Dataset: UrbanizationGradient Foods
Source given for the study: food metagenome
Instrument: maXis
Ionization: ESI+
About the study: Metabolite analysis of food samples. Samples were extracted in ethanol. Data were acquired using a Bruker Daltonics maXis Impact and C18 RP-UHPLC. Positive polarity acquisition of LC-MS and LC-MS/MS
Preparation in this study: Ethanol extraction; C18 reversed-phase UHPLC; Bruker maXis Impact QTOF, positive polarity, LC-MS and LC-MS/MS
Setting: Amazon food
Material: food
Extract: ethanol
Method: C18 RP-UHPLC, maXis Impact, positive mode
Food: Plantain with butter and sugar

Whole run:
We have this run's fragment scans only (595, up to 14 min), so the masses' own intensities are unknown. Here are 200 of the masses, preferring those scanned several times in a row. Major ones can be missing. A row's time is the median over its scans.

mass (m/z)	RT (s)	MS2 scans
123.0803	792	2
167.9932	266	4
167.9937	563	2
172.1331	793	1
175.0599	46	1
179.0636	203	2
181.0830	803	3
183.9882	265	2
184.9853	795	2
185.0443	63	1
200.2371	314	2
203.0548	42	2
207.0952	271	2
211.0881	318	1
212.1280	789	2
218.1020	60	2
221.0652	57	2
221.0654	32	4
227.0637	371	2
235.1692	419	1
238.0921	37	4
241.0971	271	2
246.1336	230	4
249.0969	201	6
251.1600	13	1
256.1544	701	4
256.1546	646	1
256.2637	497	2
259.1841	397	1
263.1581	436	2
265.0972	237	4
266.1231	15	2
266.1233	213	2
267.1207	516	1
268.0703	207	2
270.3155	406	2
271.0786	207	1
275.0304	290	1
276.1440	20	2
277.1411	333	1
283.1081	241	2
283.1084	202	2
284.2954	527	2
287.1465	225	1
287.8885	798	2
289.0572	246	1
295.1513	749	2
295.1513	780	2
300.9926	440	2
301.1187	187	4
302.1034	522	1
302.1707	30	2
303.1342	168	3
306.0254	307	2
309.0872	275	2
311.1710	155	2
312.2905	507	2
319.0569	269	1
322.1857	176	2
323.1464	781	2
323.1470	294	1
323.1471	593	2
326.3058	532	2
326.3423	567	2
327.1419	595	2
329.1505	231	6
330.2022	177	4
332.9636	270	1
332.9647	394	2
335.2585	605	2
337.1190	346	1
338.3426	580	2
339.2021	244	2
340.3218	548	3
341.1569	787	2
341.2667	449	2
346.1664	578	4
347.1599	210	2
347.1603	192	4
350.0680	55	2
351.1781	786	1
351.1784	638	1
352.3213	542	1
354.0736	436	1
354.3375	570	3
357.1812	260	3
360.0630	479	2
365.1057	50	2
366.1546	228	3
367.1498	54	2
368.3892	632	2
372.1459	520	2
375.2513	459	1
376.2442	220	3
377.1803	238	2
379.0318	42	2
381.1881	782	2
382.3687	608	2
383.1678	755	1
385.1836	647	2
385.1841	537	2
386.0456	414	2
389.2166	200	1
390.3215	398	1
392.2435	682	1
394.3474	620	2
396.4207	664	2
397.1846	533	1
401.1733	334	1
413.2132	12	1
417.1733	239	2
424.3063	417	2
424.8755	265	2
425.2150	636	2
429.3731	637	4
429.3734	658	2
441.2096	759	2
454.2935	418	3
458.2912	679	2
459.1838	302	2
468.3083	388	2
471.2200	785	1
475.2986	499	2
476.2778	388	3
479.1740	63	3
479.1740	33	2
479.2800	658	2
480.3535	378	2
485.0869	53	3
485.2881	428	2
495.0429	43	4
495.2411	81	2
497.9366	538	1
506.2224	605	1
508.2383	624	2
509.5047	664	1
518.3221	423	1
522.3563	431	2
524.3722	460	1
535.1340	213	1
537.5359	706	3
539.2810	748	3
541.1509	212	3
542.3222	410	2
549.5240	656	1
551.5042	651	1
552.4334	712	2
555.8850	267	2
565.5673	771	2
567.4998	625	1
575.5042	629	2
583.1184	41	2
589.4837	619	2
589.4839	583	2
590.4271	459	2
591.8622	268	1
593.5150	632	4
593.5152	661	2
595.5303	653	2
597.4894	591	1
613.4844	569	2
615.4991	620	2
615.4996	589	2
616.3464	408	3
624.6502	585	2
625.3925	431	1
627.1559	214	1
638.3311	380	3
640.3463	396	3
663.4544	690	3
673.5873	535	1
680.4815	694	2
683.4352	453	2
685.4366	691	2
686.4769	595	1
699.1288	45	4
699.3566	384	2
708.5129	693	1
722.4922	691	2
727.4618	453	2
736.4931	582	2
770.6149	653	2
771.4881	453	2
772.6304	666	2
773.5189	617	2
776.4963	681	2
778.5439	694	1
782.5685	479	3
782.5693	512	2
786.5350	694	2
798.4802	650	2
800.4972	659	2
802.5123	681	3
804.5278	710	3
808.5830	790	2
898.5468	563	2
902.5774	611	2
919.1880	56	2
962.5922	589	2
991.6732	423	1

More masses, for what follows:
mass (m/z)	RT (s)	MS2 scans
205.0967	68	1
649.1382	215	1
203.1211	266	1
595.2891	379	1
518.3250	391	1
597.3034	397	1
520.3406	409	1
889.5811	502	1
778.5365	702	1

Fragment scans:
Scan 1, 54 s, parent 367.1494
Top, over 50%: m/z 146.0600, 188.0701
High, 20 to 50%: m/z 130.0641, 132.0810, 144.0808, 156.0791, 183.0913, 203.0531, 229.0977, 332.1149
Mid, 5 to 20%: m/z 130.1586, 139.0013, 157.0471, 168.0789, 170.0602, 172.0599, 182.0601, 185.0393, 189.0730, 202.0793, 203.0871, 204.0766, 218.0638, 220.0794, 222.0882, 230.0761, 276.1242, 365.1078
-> Tentative: 1-beta-D-Glucopyranosyl-L-tryptophan (C17H22N2O7, [M+H]+), NC(Cc1cn(C2OC(CO)C(O)C(O)C2O)c2ccccc12)C(=O)O, or a close isomer. Class: Nucleoside and nucleotide analogues.
Peaks:
  276.1242 = C15H18NO4+ loss of C2H5NO3
  229.0977 = C13H13N2O2+
  222.0882 = C12H14O4+•
  188.0701 = C11H10NO2+
  183.0913 = C12H11N2+
  182.0601 = C12H8NO+
  172.0599 = C7H10NO4+
  170.0602 = C11H8NO+
  168.0789 = C9H12O3+•
  146.0600 = C9H8NO+
  144.0808 = C10H10N+
  132.0810 = C9H10N+

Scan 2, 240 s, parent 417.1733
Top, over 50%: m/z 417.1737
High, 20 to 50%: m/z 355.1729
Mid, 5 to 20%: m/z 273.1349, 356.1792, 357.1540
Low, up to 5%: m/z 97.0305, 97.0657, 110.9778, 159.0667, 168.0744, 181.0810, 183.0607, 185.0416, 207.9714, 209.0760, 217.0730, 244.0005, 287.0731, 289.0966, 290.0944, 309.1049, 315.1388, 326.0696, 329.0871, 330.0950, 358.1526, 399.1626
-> [M+Na]+ of C17H30O10; a weak lead is CCCC(C)OC1OC(COC(=O)CC(C)(O)CC(=O)O)C(O)C(O)C1O or something close to it. Estimated probability 0.70.
Peaks:
  417.1737 = C17H30NaO10+ (precursor)
  399.1626 = C17H28NaO9+ loss of H2O
  355.1729 = C16H28NaO7+ loss of CH2O3
  287.0731 = C10H16NaO8+
  273.1349 = C13H21O6+
  185.0416 = C6H10NaO5+
  97.0657 = C6H9O+

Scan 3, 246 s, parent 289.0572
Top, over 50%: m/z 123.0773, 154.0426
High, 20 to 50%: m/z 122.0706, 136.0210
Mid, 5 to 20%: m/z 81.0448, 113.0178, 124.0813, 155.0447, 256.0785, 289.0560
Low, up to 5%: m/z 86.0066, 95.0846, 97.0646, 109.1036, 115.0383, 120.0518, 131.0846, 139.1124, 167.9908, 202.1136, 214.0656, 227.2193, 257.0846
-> Likely Cc1ncc(CSc2nc3ccccc3s2)c(N)n1 (C13H12N4S2, [M+H]+). Estimated probability 0.73. Class: Benzothiazoles.
Peaks:
  289.0560 = C13H13N4S2+ (precursor)
  256.0785 = C13H12N4S+•
  154.0426 = C6H8N3S+
  136.0210 = C7H6NS+
  122.0706 = C6H8N3+
  113.0178 = C4H5N2S+
  81.0448 = C4H5N2+
Structure candidates for C13H12N4S2 [M+H]+, most likely first:
  Cc1ncc(CSc2nc3ccccc3s2)c(N)n1: 73%
  none of these: 27%

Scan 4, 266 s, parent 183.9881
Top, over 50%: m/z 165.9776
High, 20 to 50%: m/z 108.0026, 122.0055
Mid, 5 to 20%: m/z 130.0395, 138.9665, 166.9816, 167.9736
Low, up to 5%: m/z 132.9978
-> [M+H]+ of C7H5NOS2; best candidate, uncertain: 2-hydroxysulfanyl-1,3-benzothiazole, OSc1nc2ccccc2s1. Estimated probability 0.60.
Peaks:
  165.9776 = C7H4NS2+ loss of H2O
  122.0055 = C6H4NS+ loss of CH2OS
  108.0026 = C6H4S+•
Structure candidates for C7H5NOS2 [M+H]+, most likely first:
  2-hydroxysulfanyl-1,3-benzothiazole, OSc1nc2ccccc2s1: 60%
  none of these: 40%

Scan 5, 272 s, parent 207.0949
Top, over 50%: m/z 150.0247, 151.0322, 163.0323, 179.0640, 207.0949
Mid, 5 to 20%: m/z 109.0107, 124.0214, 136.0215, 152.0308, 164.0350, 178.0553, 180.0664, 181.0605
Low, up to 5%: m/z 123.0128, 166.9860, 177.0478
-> [M+H]+ of C11H14N2S; best candidate, uncertain: N,N-diethyl-1,3-benzothiazol-2-amine, CCN(CC)c1nc2ccccc2s1. Estimated probability 0.66. Class: Benzothiazoles.
Peaks:
  207.0949 = C11H15N2S+ (precursor)
  179.0640 = C9H11N2S+ loss of C2H4
  178.0553 = C9H10N2S+•
  177.0478 = C9H9N2S+ loss of C2H6
  163.0323 = C8H7N2S+ loss of C3H8
  151.0322 = C7H7N2S+ loss of C4H8
  150.0247 = C7H6N2S+•
  136.0215 = C7H6NS+ loss of C4H9N
  124.0214 = C6H6NS+ loss of C5H9N
  109.0107 = C6H5S+ loss of C5H10N2
Structure candidates for C11H14N2S [M+H]+, most likely first:
  N,N-diethyl-1,3-benzothiazol-2-amine, CCN(CC)c1nc2ccccc2s1: 66%
  none of these: 34%

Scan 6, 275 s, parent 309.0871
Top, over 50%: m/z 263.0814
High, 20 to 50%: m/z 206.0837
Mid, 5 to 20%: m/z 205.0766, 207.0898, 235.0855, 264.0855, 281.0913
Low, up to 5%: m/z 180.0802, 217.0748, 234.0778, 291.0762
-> Likely Flazin, O=C(O)c1cc2c([nH]c3ccccc32)c(-c2ccc(CO)o2)n1 (C17H12N2O4, [M+H]+). Estimated probability 0.81. Class: Harmala alkaloids.
Peaks:
  281.0913 = C16H13N2O3+ loss of CO
  263.0814 = C16H11N2O2+ loss of CH2O2
  235.0855 = C15H11N2O+ loss of C2H2O3
  206.0837 = C14H10N2+•
  205.0766 = C14H9N2+
Structure candidates for C17H12N2O4 [M+H]+, most likely first:
  Flazin, O=C(O)c1cc2c([nH]c3ccccc32)c(-c2ccc(CO)o2)n1: 81%
  none of these: 19%

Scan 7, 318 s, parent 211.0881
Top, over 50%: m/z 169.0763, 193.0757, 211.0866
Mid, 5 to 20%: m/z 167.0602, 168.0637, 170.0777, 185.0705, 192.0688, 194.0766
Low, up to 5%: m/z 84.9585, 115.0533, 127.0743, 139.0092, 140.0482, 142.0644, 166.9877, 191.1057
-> [M+H]+ of 1-acetyl beta carboline (C13H10N2O); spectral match. O=C(C)c1nccc2c1[nH]c1ccccc12. Class: Alkaloids and derivatives > Harmala alkaloids.
Peaks:
  211.0866 = C13H11N2O+ (precursor)
  193.0757 = C13H9N2+ loss of H2O
  185.0705 = C11H9N2O+ loss of C2H2
  169.0763 = C11H9N2+ loss of C2H2O
  167.0602 = C11H7N2+ loss of C2H4O

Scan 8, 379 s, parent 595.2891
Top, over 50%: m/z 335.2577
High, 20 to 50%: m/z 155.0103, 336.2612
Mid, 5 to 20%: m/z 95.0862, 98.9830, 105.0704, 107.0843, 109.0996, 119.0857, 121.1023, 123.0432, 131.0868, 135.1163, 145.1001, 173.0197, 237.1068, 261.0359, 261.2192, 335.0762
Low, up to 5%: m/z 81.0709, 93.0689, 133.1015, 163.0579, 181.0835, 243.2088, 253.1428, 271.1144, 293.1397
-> Probably LPI 18:3, C27H47O12P, as [M+H]+. Estimated probability 0.75.
Peaks:
  335.2577 = C21H35O3+
  293.1397 = C16H21O5+
  261.0359 = C6H14O9P+
  253.1428 = C14H21O4+
  155.0103 = C3H8O5P+
  135.1163 = C10H15+
  133.1015 = C10H13+
  119.0857 = C9H11+
  105.0704 = C8H9+
  95.0862 = C7H11+

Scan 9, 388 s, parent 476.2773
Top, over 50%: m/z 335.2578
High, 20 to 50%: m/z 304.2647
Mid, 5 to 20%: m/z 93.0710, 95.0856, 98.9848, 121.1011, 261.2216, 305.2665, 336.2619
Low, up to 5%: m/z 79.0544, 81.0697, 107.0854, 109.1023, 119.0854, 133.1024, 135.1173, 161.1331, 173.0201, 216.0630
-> Fragments are those of a lysophosphatidylethanolamine. Mass fits LPE 18:3, C23H42NO7P, as [M+H]+. Double-bond position and branching are not determined.
Peaks:
  335.2578 = C21H35O3+
  304.2647 = C20H34NO+
  261.2216 = C18H29O+
  173.0201 = C3H10O6P+
  135.1173 = C10H15+
  121.1011 = C9H13+
  119.0854 = C9H11+
  107.0854 = C8H11+
  98.9848 = H4O4P+
  95.0856 = C7H11+
  81.0697 = C6H9+

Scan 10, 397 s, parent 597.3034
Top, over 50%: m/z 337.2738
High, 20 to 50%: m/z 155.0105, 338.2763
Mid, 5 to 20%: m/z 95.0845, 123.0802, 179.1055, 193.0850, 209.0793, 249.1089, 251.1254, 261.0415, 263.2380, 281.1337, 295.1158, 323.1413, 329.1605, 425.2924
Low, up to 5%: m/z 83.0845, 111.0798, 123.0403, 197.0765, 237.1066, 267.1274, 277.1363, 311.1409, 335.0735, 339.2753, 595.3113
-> Tentatively the lipid LPI 18:2 (C27H49O12P, [M+H]+). A better scan would help confirm this. Estimated probability 0.61.
Peaks:
  337.2738 = C21H37O3+
  335.0735 = C9H20O11P+
  329.1605 = C16H25O7+
  281.1337 = C22H17+
  263.2380 = C18H31O+
  193.0850 = C11H13O3+
  155.0105 = C3H8O5P+
  123.0802 = C8H11O+

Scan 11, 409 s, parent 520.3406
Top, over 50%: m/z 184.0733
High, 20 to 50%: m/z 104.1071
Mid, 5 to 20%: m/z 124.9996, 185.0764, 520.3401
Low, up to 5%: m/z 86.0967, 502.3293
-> Fragments are those of a lysophosphatidylcholine. Mass fits LPC 18:2, C26H50NO7P, as [M+H]+.
Peaks:
  520.3401 = C26H51NO7P+ (precursor)
  502.3293 = C26H49NO6P+ loss of H2O
  184.0733 = C5H15NO4P+
  124.9996 = C2H6O4P+
  104.1071 = C5H14NO+
  86.0967 = C5H12N+

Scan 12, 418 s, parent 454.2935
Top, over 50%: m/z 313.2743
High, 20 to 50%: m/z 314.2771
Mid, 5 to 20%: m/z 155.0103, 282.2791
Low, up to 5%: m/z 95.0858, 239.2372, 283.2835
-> Lipid: LPE 16:0 (C21H44NO7P, [M+H]+).
Peaks:
  313.2743 = C19H37O3+
  282.2791 = C18H36NO+
  155.0103 = C3H8O5P+

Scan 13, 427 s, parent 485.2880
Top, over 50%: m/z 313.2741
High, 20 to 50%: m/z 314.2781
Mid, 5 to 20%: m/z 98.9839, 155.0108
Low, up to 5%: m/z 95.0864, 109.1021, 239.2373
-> C22H45O9P, seen as [M+H]+: LPG 16:0. (lysophosphatidylglycerol).
Peaks:
  313.2741 = C19H37O3+
  239.2373 = C16H31O+
  155.0108 = C3H8O5P+
  109.1021 = C8H13+

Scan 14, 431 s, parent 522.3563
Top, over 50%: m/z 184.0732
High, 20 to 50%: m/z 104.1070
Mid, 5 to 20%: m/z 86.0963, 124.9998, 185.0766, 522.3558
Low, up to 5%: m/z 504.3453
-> [M+H]+ of LPC 18:1, C26H52NO7P (rule-based lipid annotation).
Peaks:
  522.3558 = C26H53NO7P+ (precursor)
  184.0732 = C5H15NO4P+
  124.9998 = C2H6O4P+
  104.1070 = C5H14NO+
  86.0963 = C5H12N+

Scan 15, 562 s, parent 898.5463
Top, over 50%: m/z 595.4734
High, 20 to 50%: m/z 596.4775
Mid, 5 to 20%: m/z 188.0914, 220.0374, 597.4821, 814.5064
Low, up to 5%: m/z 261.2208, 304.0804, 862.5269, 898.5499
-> Probably PI 38:7, C47H77O13P, as [M+NH4]+. Estimated probability 0.81.
Peaks:
  898.5499 = C47H81NO13P+ (precursor)
  595.4734 = C39H63O4+
  220.0374 = C7H11NO5P+
  188.0914 = C8H14NO4+

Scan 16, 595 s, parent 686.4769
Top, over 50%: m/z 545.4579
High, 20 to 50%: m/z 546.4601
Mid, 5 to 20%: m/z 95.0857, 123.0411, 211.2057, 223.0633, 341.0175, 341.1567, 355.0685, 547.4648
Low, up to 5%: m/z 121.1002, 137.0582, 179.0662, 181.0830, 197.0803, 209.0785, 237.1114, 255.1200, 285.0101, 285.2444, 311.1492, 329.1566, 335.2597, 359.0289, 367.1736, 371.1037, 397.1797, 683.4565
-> [M+H]+ of PE 32:3, C37H68NO8P (rule-based lipid annotation).
Peaks:
  545.4579 = C35H61O4+
  211.2057 = C14H27O+
  197.0803 = C10H13O4+
  95.0857 = C7H11+

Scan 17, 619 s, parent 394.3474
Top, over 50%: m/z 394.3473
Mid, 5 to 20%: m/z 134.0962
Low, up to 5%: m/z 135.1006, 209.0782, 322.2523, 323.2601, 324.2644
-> Likely DODPA, CC(C)(C)CC(C)(C)c1ccc(Nc2ccc(C(C)(C)CC(C)(C)C)cc2)cc1 (C28H43N, [M+H]+). Estimated probability 0.71. Class: Benzene and substituted derivatives.
Peaks:
  394.3473 = C28H44N+ (precursor)
  323.2601 = C23H33N+•
  322.2523 = C23H32N+ loss of C5H12
  134.0962 = C9H12N+
Structure candidates for C28H43N [M+H]+, most likely first:
  DODPA, CC(C)(C)CC(C)(C)c1ccc(Nc2ccc(C(C)(C)CC(C)(C)C)cc2)cc1: 71%
  CCCCCC(C)(C)c1ccc(Nc2ccc(C(C)(C)CCCCC)cc2)cc1: 12%
  CCC(C)(C)C(C)(C)c1ccc(Nc2ccc(C(C)(C)C(C)(C)CC)cc2)cc1: 4%
  none of these: 13%

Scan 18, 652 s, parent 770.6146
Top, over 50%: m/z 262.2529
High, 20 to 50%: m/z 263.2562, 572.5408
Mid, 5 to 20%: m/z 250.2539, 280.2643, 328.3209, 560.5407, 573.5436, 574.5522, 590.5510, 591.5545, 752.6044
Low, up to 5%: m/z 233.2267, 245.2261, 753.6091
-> Lipid HexCer 38:2;O3 (C44H83NO9, [M+H]+); chains and positions are not fixed. Estimated probability 0.99.
Peaks:
  752.6044 = C44H82NO8+ loss of H2O
  590.5510 = C38H72NO3+
  572.5408 = C38H70NO2+
  560.5407 = C37H70NO2+
  328.3209 = C20H42NO2+
  280.2643 = C18H34NO+
  262.2529 = C18H32N+
  250.2539 = C17H32N+
  233.2267 = C17H29+

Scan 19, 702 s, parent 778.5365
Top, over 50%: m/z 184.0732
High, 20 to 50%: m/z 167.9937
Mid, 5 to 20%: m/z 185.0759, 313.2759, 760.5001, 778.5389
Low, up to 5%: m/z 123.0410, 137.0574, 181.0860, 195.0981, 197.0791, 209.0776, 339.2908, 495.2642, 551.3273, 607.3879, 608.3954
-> phosphatidylcholine; PC 36:6; C44H76NO8P; [M+H]+.
Peaks:
  778.5389 = C44H77NO8P+ (precursor)
  184.0732 = C5H15NO4P+

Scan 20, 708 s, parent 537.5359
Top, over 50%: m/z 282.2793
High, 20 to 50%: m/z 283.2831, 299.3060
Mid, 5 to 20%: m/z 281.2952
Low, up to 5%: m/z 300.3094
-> [M+H]+ of C34H68N2O2; a weak lead is N-[2-(hexadecanoylamino)ethyl]hexadecanamide, CCCCCCCCCCCCCCCC(=O)NCCNC(=O)CCCCCCCCCCCCCCC or something close to it. Estimated probability 0.68. Class: Fatty Acyls.
Peaks:
  299.3060 = C18H39N2O+
  282.2793 = C18H36NO+
  281.2952 = C18H37N2+

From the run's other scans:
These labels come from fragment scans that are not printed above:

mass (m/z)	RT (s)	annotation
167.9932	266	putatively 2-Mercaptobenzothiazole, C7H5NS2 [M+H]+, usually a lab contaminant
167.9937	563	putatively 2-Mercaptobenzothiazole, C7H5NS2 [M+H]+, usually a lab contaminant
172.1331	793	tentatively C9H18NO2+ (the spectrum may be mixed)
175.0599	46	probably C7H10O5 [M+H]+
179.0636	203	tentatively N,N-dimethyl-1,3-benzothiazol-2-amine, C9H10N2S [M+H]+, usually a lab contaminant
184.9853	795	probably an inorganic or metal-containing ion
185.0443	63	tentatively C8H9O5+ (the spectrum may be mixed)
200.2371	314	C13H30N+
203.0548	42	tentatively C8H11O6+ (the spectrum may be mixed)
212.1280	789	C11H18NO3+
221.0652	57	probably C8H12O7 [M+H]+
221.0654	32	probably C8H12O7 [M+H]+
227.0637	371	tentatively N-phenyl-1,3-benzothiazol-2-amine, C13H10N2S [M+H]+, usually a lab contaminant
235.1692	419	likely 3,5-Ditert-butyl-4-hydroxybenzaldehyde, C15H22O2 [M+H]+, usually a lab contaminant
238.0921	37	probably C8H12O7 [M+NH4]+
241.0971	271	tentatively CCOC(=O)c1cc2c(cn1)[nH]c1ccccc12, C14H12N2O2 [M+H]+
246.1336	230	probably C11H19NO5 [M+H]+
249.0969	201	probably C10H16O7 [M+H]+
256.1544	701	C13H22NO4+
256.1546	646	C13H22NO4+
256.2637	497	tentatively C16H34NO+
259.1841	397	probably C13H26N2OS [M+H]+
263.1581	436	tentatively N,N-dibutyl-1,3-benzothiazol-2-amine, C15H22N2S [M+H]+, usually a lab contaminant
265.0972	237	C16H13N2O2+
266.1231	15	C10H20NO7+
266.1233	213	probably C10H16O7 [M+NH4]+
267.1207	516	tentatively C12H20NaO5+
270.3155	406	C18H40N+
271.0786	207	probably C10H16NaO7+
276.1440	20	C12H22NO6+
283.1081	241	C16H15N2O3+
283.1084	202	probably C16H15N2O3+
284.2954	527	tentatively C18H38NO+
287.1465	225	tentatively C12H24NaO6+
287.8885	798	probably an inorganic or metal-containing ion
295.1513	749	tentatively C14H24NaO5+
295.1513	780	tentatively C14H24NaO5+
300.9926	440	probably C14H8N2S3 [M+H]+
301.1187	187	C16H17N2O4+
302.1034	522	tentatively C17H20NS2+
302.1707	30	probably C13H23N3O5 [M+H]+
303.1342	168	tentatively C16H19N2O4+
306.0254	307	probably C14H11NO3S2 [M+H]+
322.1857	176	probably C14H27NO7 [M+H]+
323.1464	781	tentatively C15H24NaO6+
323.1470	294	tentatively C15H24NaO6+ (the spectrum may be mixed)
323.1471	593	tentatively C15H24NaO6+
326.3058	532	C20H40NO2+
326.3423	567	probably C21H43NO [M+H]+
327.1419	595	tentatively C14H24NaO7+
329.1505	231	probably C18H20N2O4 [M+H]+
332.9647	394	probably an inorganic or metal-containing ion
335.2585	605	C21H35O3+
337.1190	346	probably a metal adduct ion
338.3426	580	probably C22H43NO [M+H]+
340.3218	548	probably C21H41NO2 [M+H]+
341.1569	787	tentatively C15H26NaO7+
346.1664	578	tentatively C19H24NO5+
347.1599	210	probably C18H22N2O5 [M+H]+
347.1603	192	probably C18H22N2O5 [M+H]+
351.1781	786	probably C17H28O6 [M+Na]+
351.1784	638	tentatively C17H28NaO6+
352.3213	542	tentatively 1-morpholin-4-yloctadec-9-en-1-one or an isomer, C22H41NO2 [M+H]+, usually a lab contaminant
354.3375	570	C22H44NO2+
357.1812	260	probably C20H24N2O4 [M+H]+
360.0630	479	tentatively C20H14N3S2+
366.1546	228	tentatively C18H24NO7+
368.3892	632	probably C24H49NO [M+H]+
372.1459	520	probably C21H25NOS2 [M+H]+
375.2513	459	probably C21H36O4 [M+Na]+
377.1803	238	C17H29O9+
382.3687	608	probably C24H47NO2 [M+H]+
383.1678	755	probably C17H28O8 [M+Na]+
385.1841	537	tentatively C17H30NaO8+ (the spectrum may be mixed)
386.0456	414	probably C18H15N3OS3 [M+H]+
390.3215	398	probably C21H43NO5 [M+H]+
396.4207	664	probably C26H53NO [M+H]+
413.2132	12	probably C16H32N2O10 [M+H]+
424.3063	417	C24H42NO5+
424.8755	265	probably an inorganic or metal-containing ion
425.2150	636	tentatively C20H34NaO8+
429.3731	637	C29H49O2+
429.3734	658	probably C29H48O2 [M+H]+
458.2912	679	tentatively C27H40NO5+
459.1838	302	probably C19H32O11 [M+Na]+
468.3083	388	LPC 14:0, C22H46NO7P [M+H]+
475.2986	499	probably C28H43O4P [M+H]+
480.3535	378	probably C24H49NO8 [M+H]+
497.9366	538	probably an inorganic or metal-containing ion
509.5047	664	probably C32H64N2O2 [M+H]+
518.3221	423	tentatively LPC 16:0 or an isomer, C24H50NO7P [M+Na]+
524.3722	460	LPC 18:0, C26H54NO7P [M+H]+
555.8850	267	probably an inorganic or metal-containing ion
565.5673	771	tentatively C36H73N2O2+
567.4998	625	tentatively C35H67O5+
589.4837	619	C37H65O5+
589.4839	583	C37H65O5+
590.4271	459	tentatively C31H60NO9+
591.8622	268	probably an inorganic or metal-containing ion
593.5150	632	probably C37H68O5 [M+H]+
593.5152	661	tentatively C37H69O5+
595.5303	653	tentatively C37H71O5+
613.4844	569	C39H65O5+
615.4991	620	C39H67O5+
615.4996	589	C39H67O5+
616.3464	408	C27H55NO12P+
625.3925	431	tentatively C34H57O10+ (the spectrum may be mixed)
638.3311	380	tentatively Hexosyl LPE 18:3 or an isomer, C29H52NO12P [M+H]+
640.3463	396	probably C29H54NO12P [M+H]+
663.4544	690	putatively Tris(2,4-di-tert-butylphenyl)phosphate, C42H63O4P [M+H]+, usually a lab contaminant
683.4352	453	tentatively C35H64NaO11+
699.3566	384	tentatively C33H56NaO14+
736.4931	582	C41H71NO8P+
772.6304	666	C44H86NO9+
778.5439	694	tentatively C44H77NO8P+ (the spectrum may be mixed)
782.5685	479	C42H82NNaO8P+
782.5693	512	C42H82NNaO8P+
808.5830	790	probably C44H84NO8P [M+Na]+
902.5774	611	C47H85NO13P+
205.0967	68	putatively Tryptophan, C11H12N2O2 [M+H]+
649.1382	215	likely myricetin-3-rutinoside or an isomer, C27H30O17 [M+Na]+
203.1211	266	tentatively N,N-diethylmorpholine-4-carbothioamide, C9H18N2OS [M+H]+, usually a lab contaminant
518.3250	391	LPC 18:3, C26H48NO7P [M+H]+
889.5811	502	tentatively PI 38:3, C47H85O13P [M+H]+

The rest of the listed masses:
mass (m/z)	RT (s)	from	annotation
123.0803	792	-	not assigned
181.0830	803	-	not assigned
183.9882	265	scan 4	tentatively 2-hydroxysulfanyl-1,3-benzothiazole, C7H5NOS2 [M+H]+, usually a lab contaminant
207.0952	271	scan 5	tentatively N,N-diethyl-1,3-benzothiazol-2-amine, C11H14N2S [M+H]+, usually a lab contaminant
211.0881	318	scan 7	putatively 1-acetyl beta carboline, C13H10N2O [M+H]+
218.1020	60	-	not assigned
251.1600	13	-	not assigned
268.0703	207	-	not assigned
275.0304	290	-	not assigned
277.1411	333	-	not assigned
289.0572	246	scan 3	likely Cc1ncc(CSc2nc3ccccc3s2)c(N)n1, C13H12N4S2 [M+H]+
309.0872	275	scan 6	likely Flazin, C17H12N2O4 [M+H]+
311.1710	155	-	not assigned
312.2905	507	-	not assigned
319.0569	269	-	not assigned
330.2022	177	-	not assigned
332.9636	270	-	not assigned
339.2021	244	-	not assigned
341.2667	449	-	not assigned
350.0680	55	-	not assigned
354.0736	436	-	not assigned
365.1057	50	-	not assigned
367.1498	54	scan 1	tentatively 1-beta-D-Glucopyranosyl-L-tryptophan or an isomer, C17H22N2O7 [M+H]+
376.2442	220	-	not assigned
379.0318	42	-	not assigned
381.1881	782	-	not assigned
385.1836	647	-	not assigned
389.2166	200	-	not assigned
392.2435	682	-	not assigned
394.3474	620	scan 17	likely DODPA, C28H43N [M+H]+, usually a lab contaminant
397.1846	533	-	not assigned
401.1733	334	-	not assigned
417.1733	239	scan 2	tentatively CCCC(C)OC1OC(COC(=O)CC(C)(O)CC(=O)O)C(O)C(O)C1O or an isomer, C17H30O10 [M+Na]+
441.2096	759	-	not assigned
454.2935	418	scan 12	LPE 16:0, C21H44NO7P [M+H]+
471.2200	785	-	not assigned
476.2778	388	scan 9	LPE 18:3, C23H42NO7P [M+H]+
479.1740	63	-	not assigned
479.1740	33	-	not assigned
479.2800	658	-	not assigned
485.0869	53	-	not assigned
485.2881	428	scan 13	putatively LPG 16:0, C22H45O9P [M+H]+
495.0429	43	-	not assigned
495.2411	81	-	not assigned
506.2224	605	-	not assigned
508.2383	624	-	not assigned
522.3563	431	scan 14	LPC 18:1, C26H52NO7P [M+H]+
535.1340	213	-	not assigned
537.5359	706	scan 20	tentatively N-[2-(hexadecanoylamino)ethyl]hexadecanamide or an isomer, C34H68N2O2 [M+H]+, usually a lab contaminant
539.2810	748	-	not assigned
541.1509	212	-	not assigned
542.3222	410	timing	probably [M+Na]+ of the molecule that gives 520.3406 (LPC 18:2)
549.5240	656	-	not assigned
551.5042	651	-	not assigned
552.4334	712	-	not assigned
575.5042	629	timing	probably [M+H-H2O]+ of the molecule that gives 593.5150 (C37H68O5)
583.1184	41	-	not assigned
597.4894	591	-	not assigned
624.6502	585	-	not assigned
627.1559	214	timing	probably [M+H]+ of the molecule that gives 649.1382 (likely myricetin-3-rutinoside or an isomer)
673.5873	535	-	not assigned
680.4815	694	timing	probably [M+NH4]+ of the molecule that gives 663.4544 (putatively Tris(2,4-di-tert-butylphenyl)phosphate), usually a lab contaminant
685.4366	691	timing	probably [M+Na]+ of the molecule that gives 663.4544 (putatively Tris(2,4-di-tert-butylphenyl)phosphate), usually a lab contaminant
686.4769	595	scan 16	PE 32:3, C37H68NO8P [M+H]+
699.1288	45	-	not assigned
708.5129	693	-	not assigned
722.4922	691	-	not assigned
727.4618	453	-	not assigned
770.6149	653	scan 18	HexCer 38:2;O3, C44H83NO9 [M+H]+
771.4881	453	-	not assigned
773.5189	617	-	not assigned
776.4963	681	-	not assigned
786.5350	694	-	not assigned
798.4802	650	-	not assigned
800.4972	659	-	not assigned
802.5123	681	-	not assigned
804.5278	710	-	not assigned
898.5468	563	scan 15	likely PI 38:7, C47H77O13P [M+NH4]+
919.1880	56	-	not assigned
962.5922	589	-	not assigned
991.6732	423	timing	probably [2M+H]+ of the molecule that gives 518.3221 (tentatively LPC 16:0 or an isomer)
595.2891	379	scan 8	likely LPI 18:3, C27H47O12P [M+H]+
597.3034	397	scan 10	tentatively LPI 18:2, C27H49O12P [M+H]+
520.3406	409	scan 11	LPC 18:2, C26H50NO7P [M+H]+
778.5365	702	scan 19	PC 36:6, C44H76NO8P [M+H]+

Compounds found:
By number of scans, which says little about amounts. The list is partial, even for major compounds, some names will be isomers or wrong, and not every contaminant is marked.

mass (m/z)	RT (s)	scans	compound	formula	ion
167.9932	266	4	putatively 2-Mercaptobenzothiazole, usually a lab contaminant	C7H5NS2	[M+H]+
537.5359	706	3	tentatively N-[2-(hexadecanoylamino)ethyl]hexadecanamide or an isomer, usually a lab contaminant	C34H68N2O2	[M+H]+
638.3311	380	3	tentatively Hexosyl LPE 18:3 or an isomer	C29H52NO12P	[M+H]+
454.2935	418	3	LPE 16:0	C21H44NO7P	[M+H]+
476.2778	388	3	LPE 18:3	C23H42NO7P	[M+H]+
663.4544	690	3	putatively Tris(2,4-di-tert-butylphenyl)phosphate, usually a lab contaminant	C42H63O4P	[M+H]+
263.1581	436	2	tentatively N,N-dibutyl-1,3-benzothiazol-2-amine, usually a lab contaminant	C15H22N2S	[M+H]+
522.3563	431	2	LPC 18:1	C26H52NO7P	[M+H]+
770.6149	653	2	HexCer 38:2;O3	C44H83NO9	[M+H]+
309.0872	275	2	likely Flazin	C17H12N2O4	[M+H]+
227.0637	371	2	tentatively N-phenyl-1,3-benzothiazol-2-amine, usually a lab contaminant	C13H10N2S	[M+H]+
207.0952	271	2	tentatively N,N-diethyl-1,3-benzothiazol-2-amine, usually a lab contaminant	C11H14N2S	[M+H]+
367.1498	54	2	tentatively 1-beta-D-Glucopyranosyl-L-tryptophan or an isomer	C17H22N2O7	[M+H]+
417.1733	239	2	tentatively CCCC(C)OC1OC(COC(=O)CC(C)(O)CC(=O)O)C(O)C(O)C1O or an isomer	C17H30O10	[M+Na]+
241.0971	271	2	tentatively CCOC(=O)c1cc2c(cn1)[nH]c1ccccc12	C14H12N2O2	[M+H]+
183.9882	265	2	tentatively 2-hydroxysulfanyl-1,3-benzothiazole, usually a lab contaminant	C7H5NOS2	[M+H]+
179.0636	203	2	tentatively N,N-dimethyl-1,3-benzothiazol-2-amine, usually a lab contaminant	C9H10N2S	[M+H]+
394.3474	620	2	likely DODPA, usually a lab contaminant	C28H43N	[M+H]+
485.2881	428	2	putatively LPG 16:0	C22H45O9P	[M+H]+
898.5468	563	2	likely PI 38:7	C47H77O13P	[M+NH4]+
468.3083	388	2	LPC 14:0	C22H46NO7P	[M+H]+
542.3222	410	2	LPC 18:2	C26H50NO7P	probably [M+Na]+
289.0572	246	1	likely Cc1ncc(CSc2nc3ccccc3s2)c(N)n1	C13H12N4S2	[M+H]+
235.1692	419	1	likely 3,5-Ditert-butyl-4-hydroxybenzaldehyde, usually a lab contaminant	C15H22O2	[M+H]+
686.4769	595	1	PE 32:3	C37H68NO8P	[M+H]+
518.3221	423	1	tentatively LPC 16:0 or an isomer	C24H50NO7P	[M+Na]+
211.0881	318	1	putatively 1-acetyl beta carboline	C13H10N2O	[M+H]+
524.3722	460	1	LPC 18:0	C26H54NO7P	[M+H]+
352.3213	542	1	tentatively 1-morpholin-4-yloctadec-9-en-1-one or an isomer, usually a lab contaminant	C22H41NO2	[M+H]+
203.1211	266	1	tentatively N,N-diethylmorpholine-4-carbothioamide, usually a lab contaminant	C9H18N2OS	[M+H]+
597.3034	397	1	tentatively LPI 18:2	C27H49O12P	[M+H]+
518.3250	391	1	LPC 18:3	C26H48NO7P	[M+H]+
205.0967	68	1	putatively Tryptophan	C11H12N2O2	[M+H]+
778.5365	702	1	PC 36:6	C44H76NO8P	[M+H]+
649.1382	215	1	likely myricetin-3-rutinoside or an isomer	C27H30O17	[M+Na]+
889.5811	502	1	tentatively PI 38:3	C47H85O13P	[M+H]+
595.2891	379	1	likely LPI 18:3	C27H47O12P	[M+H]+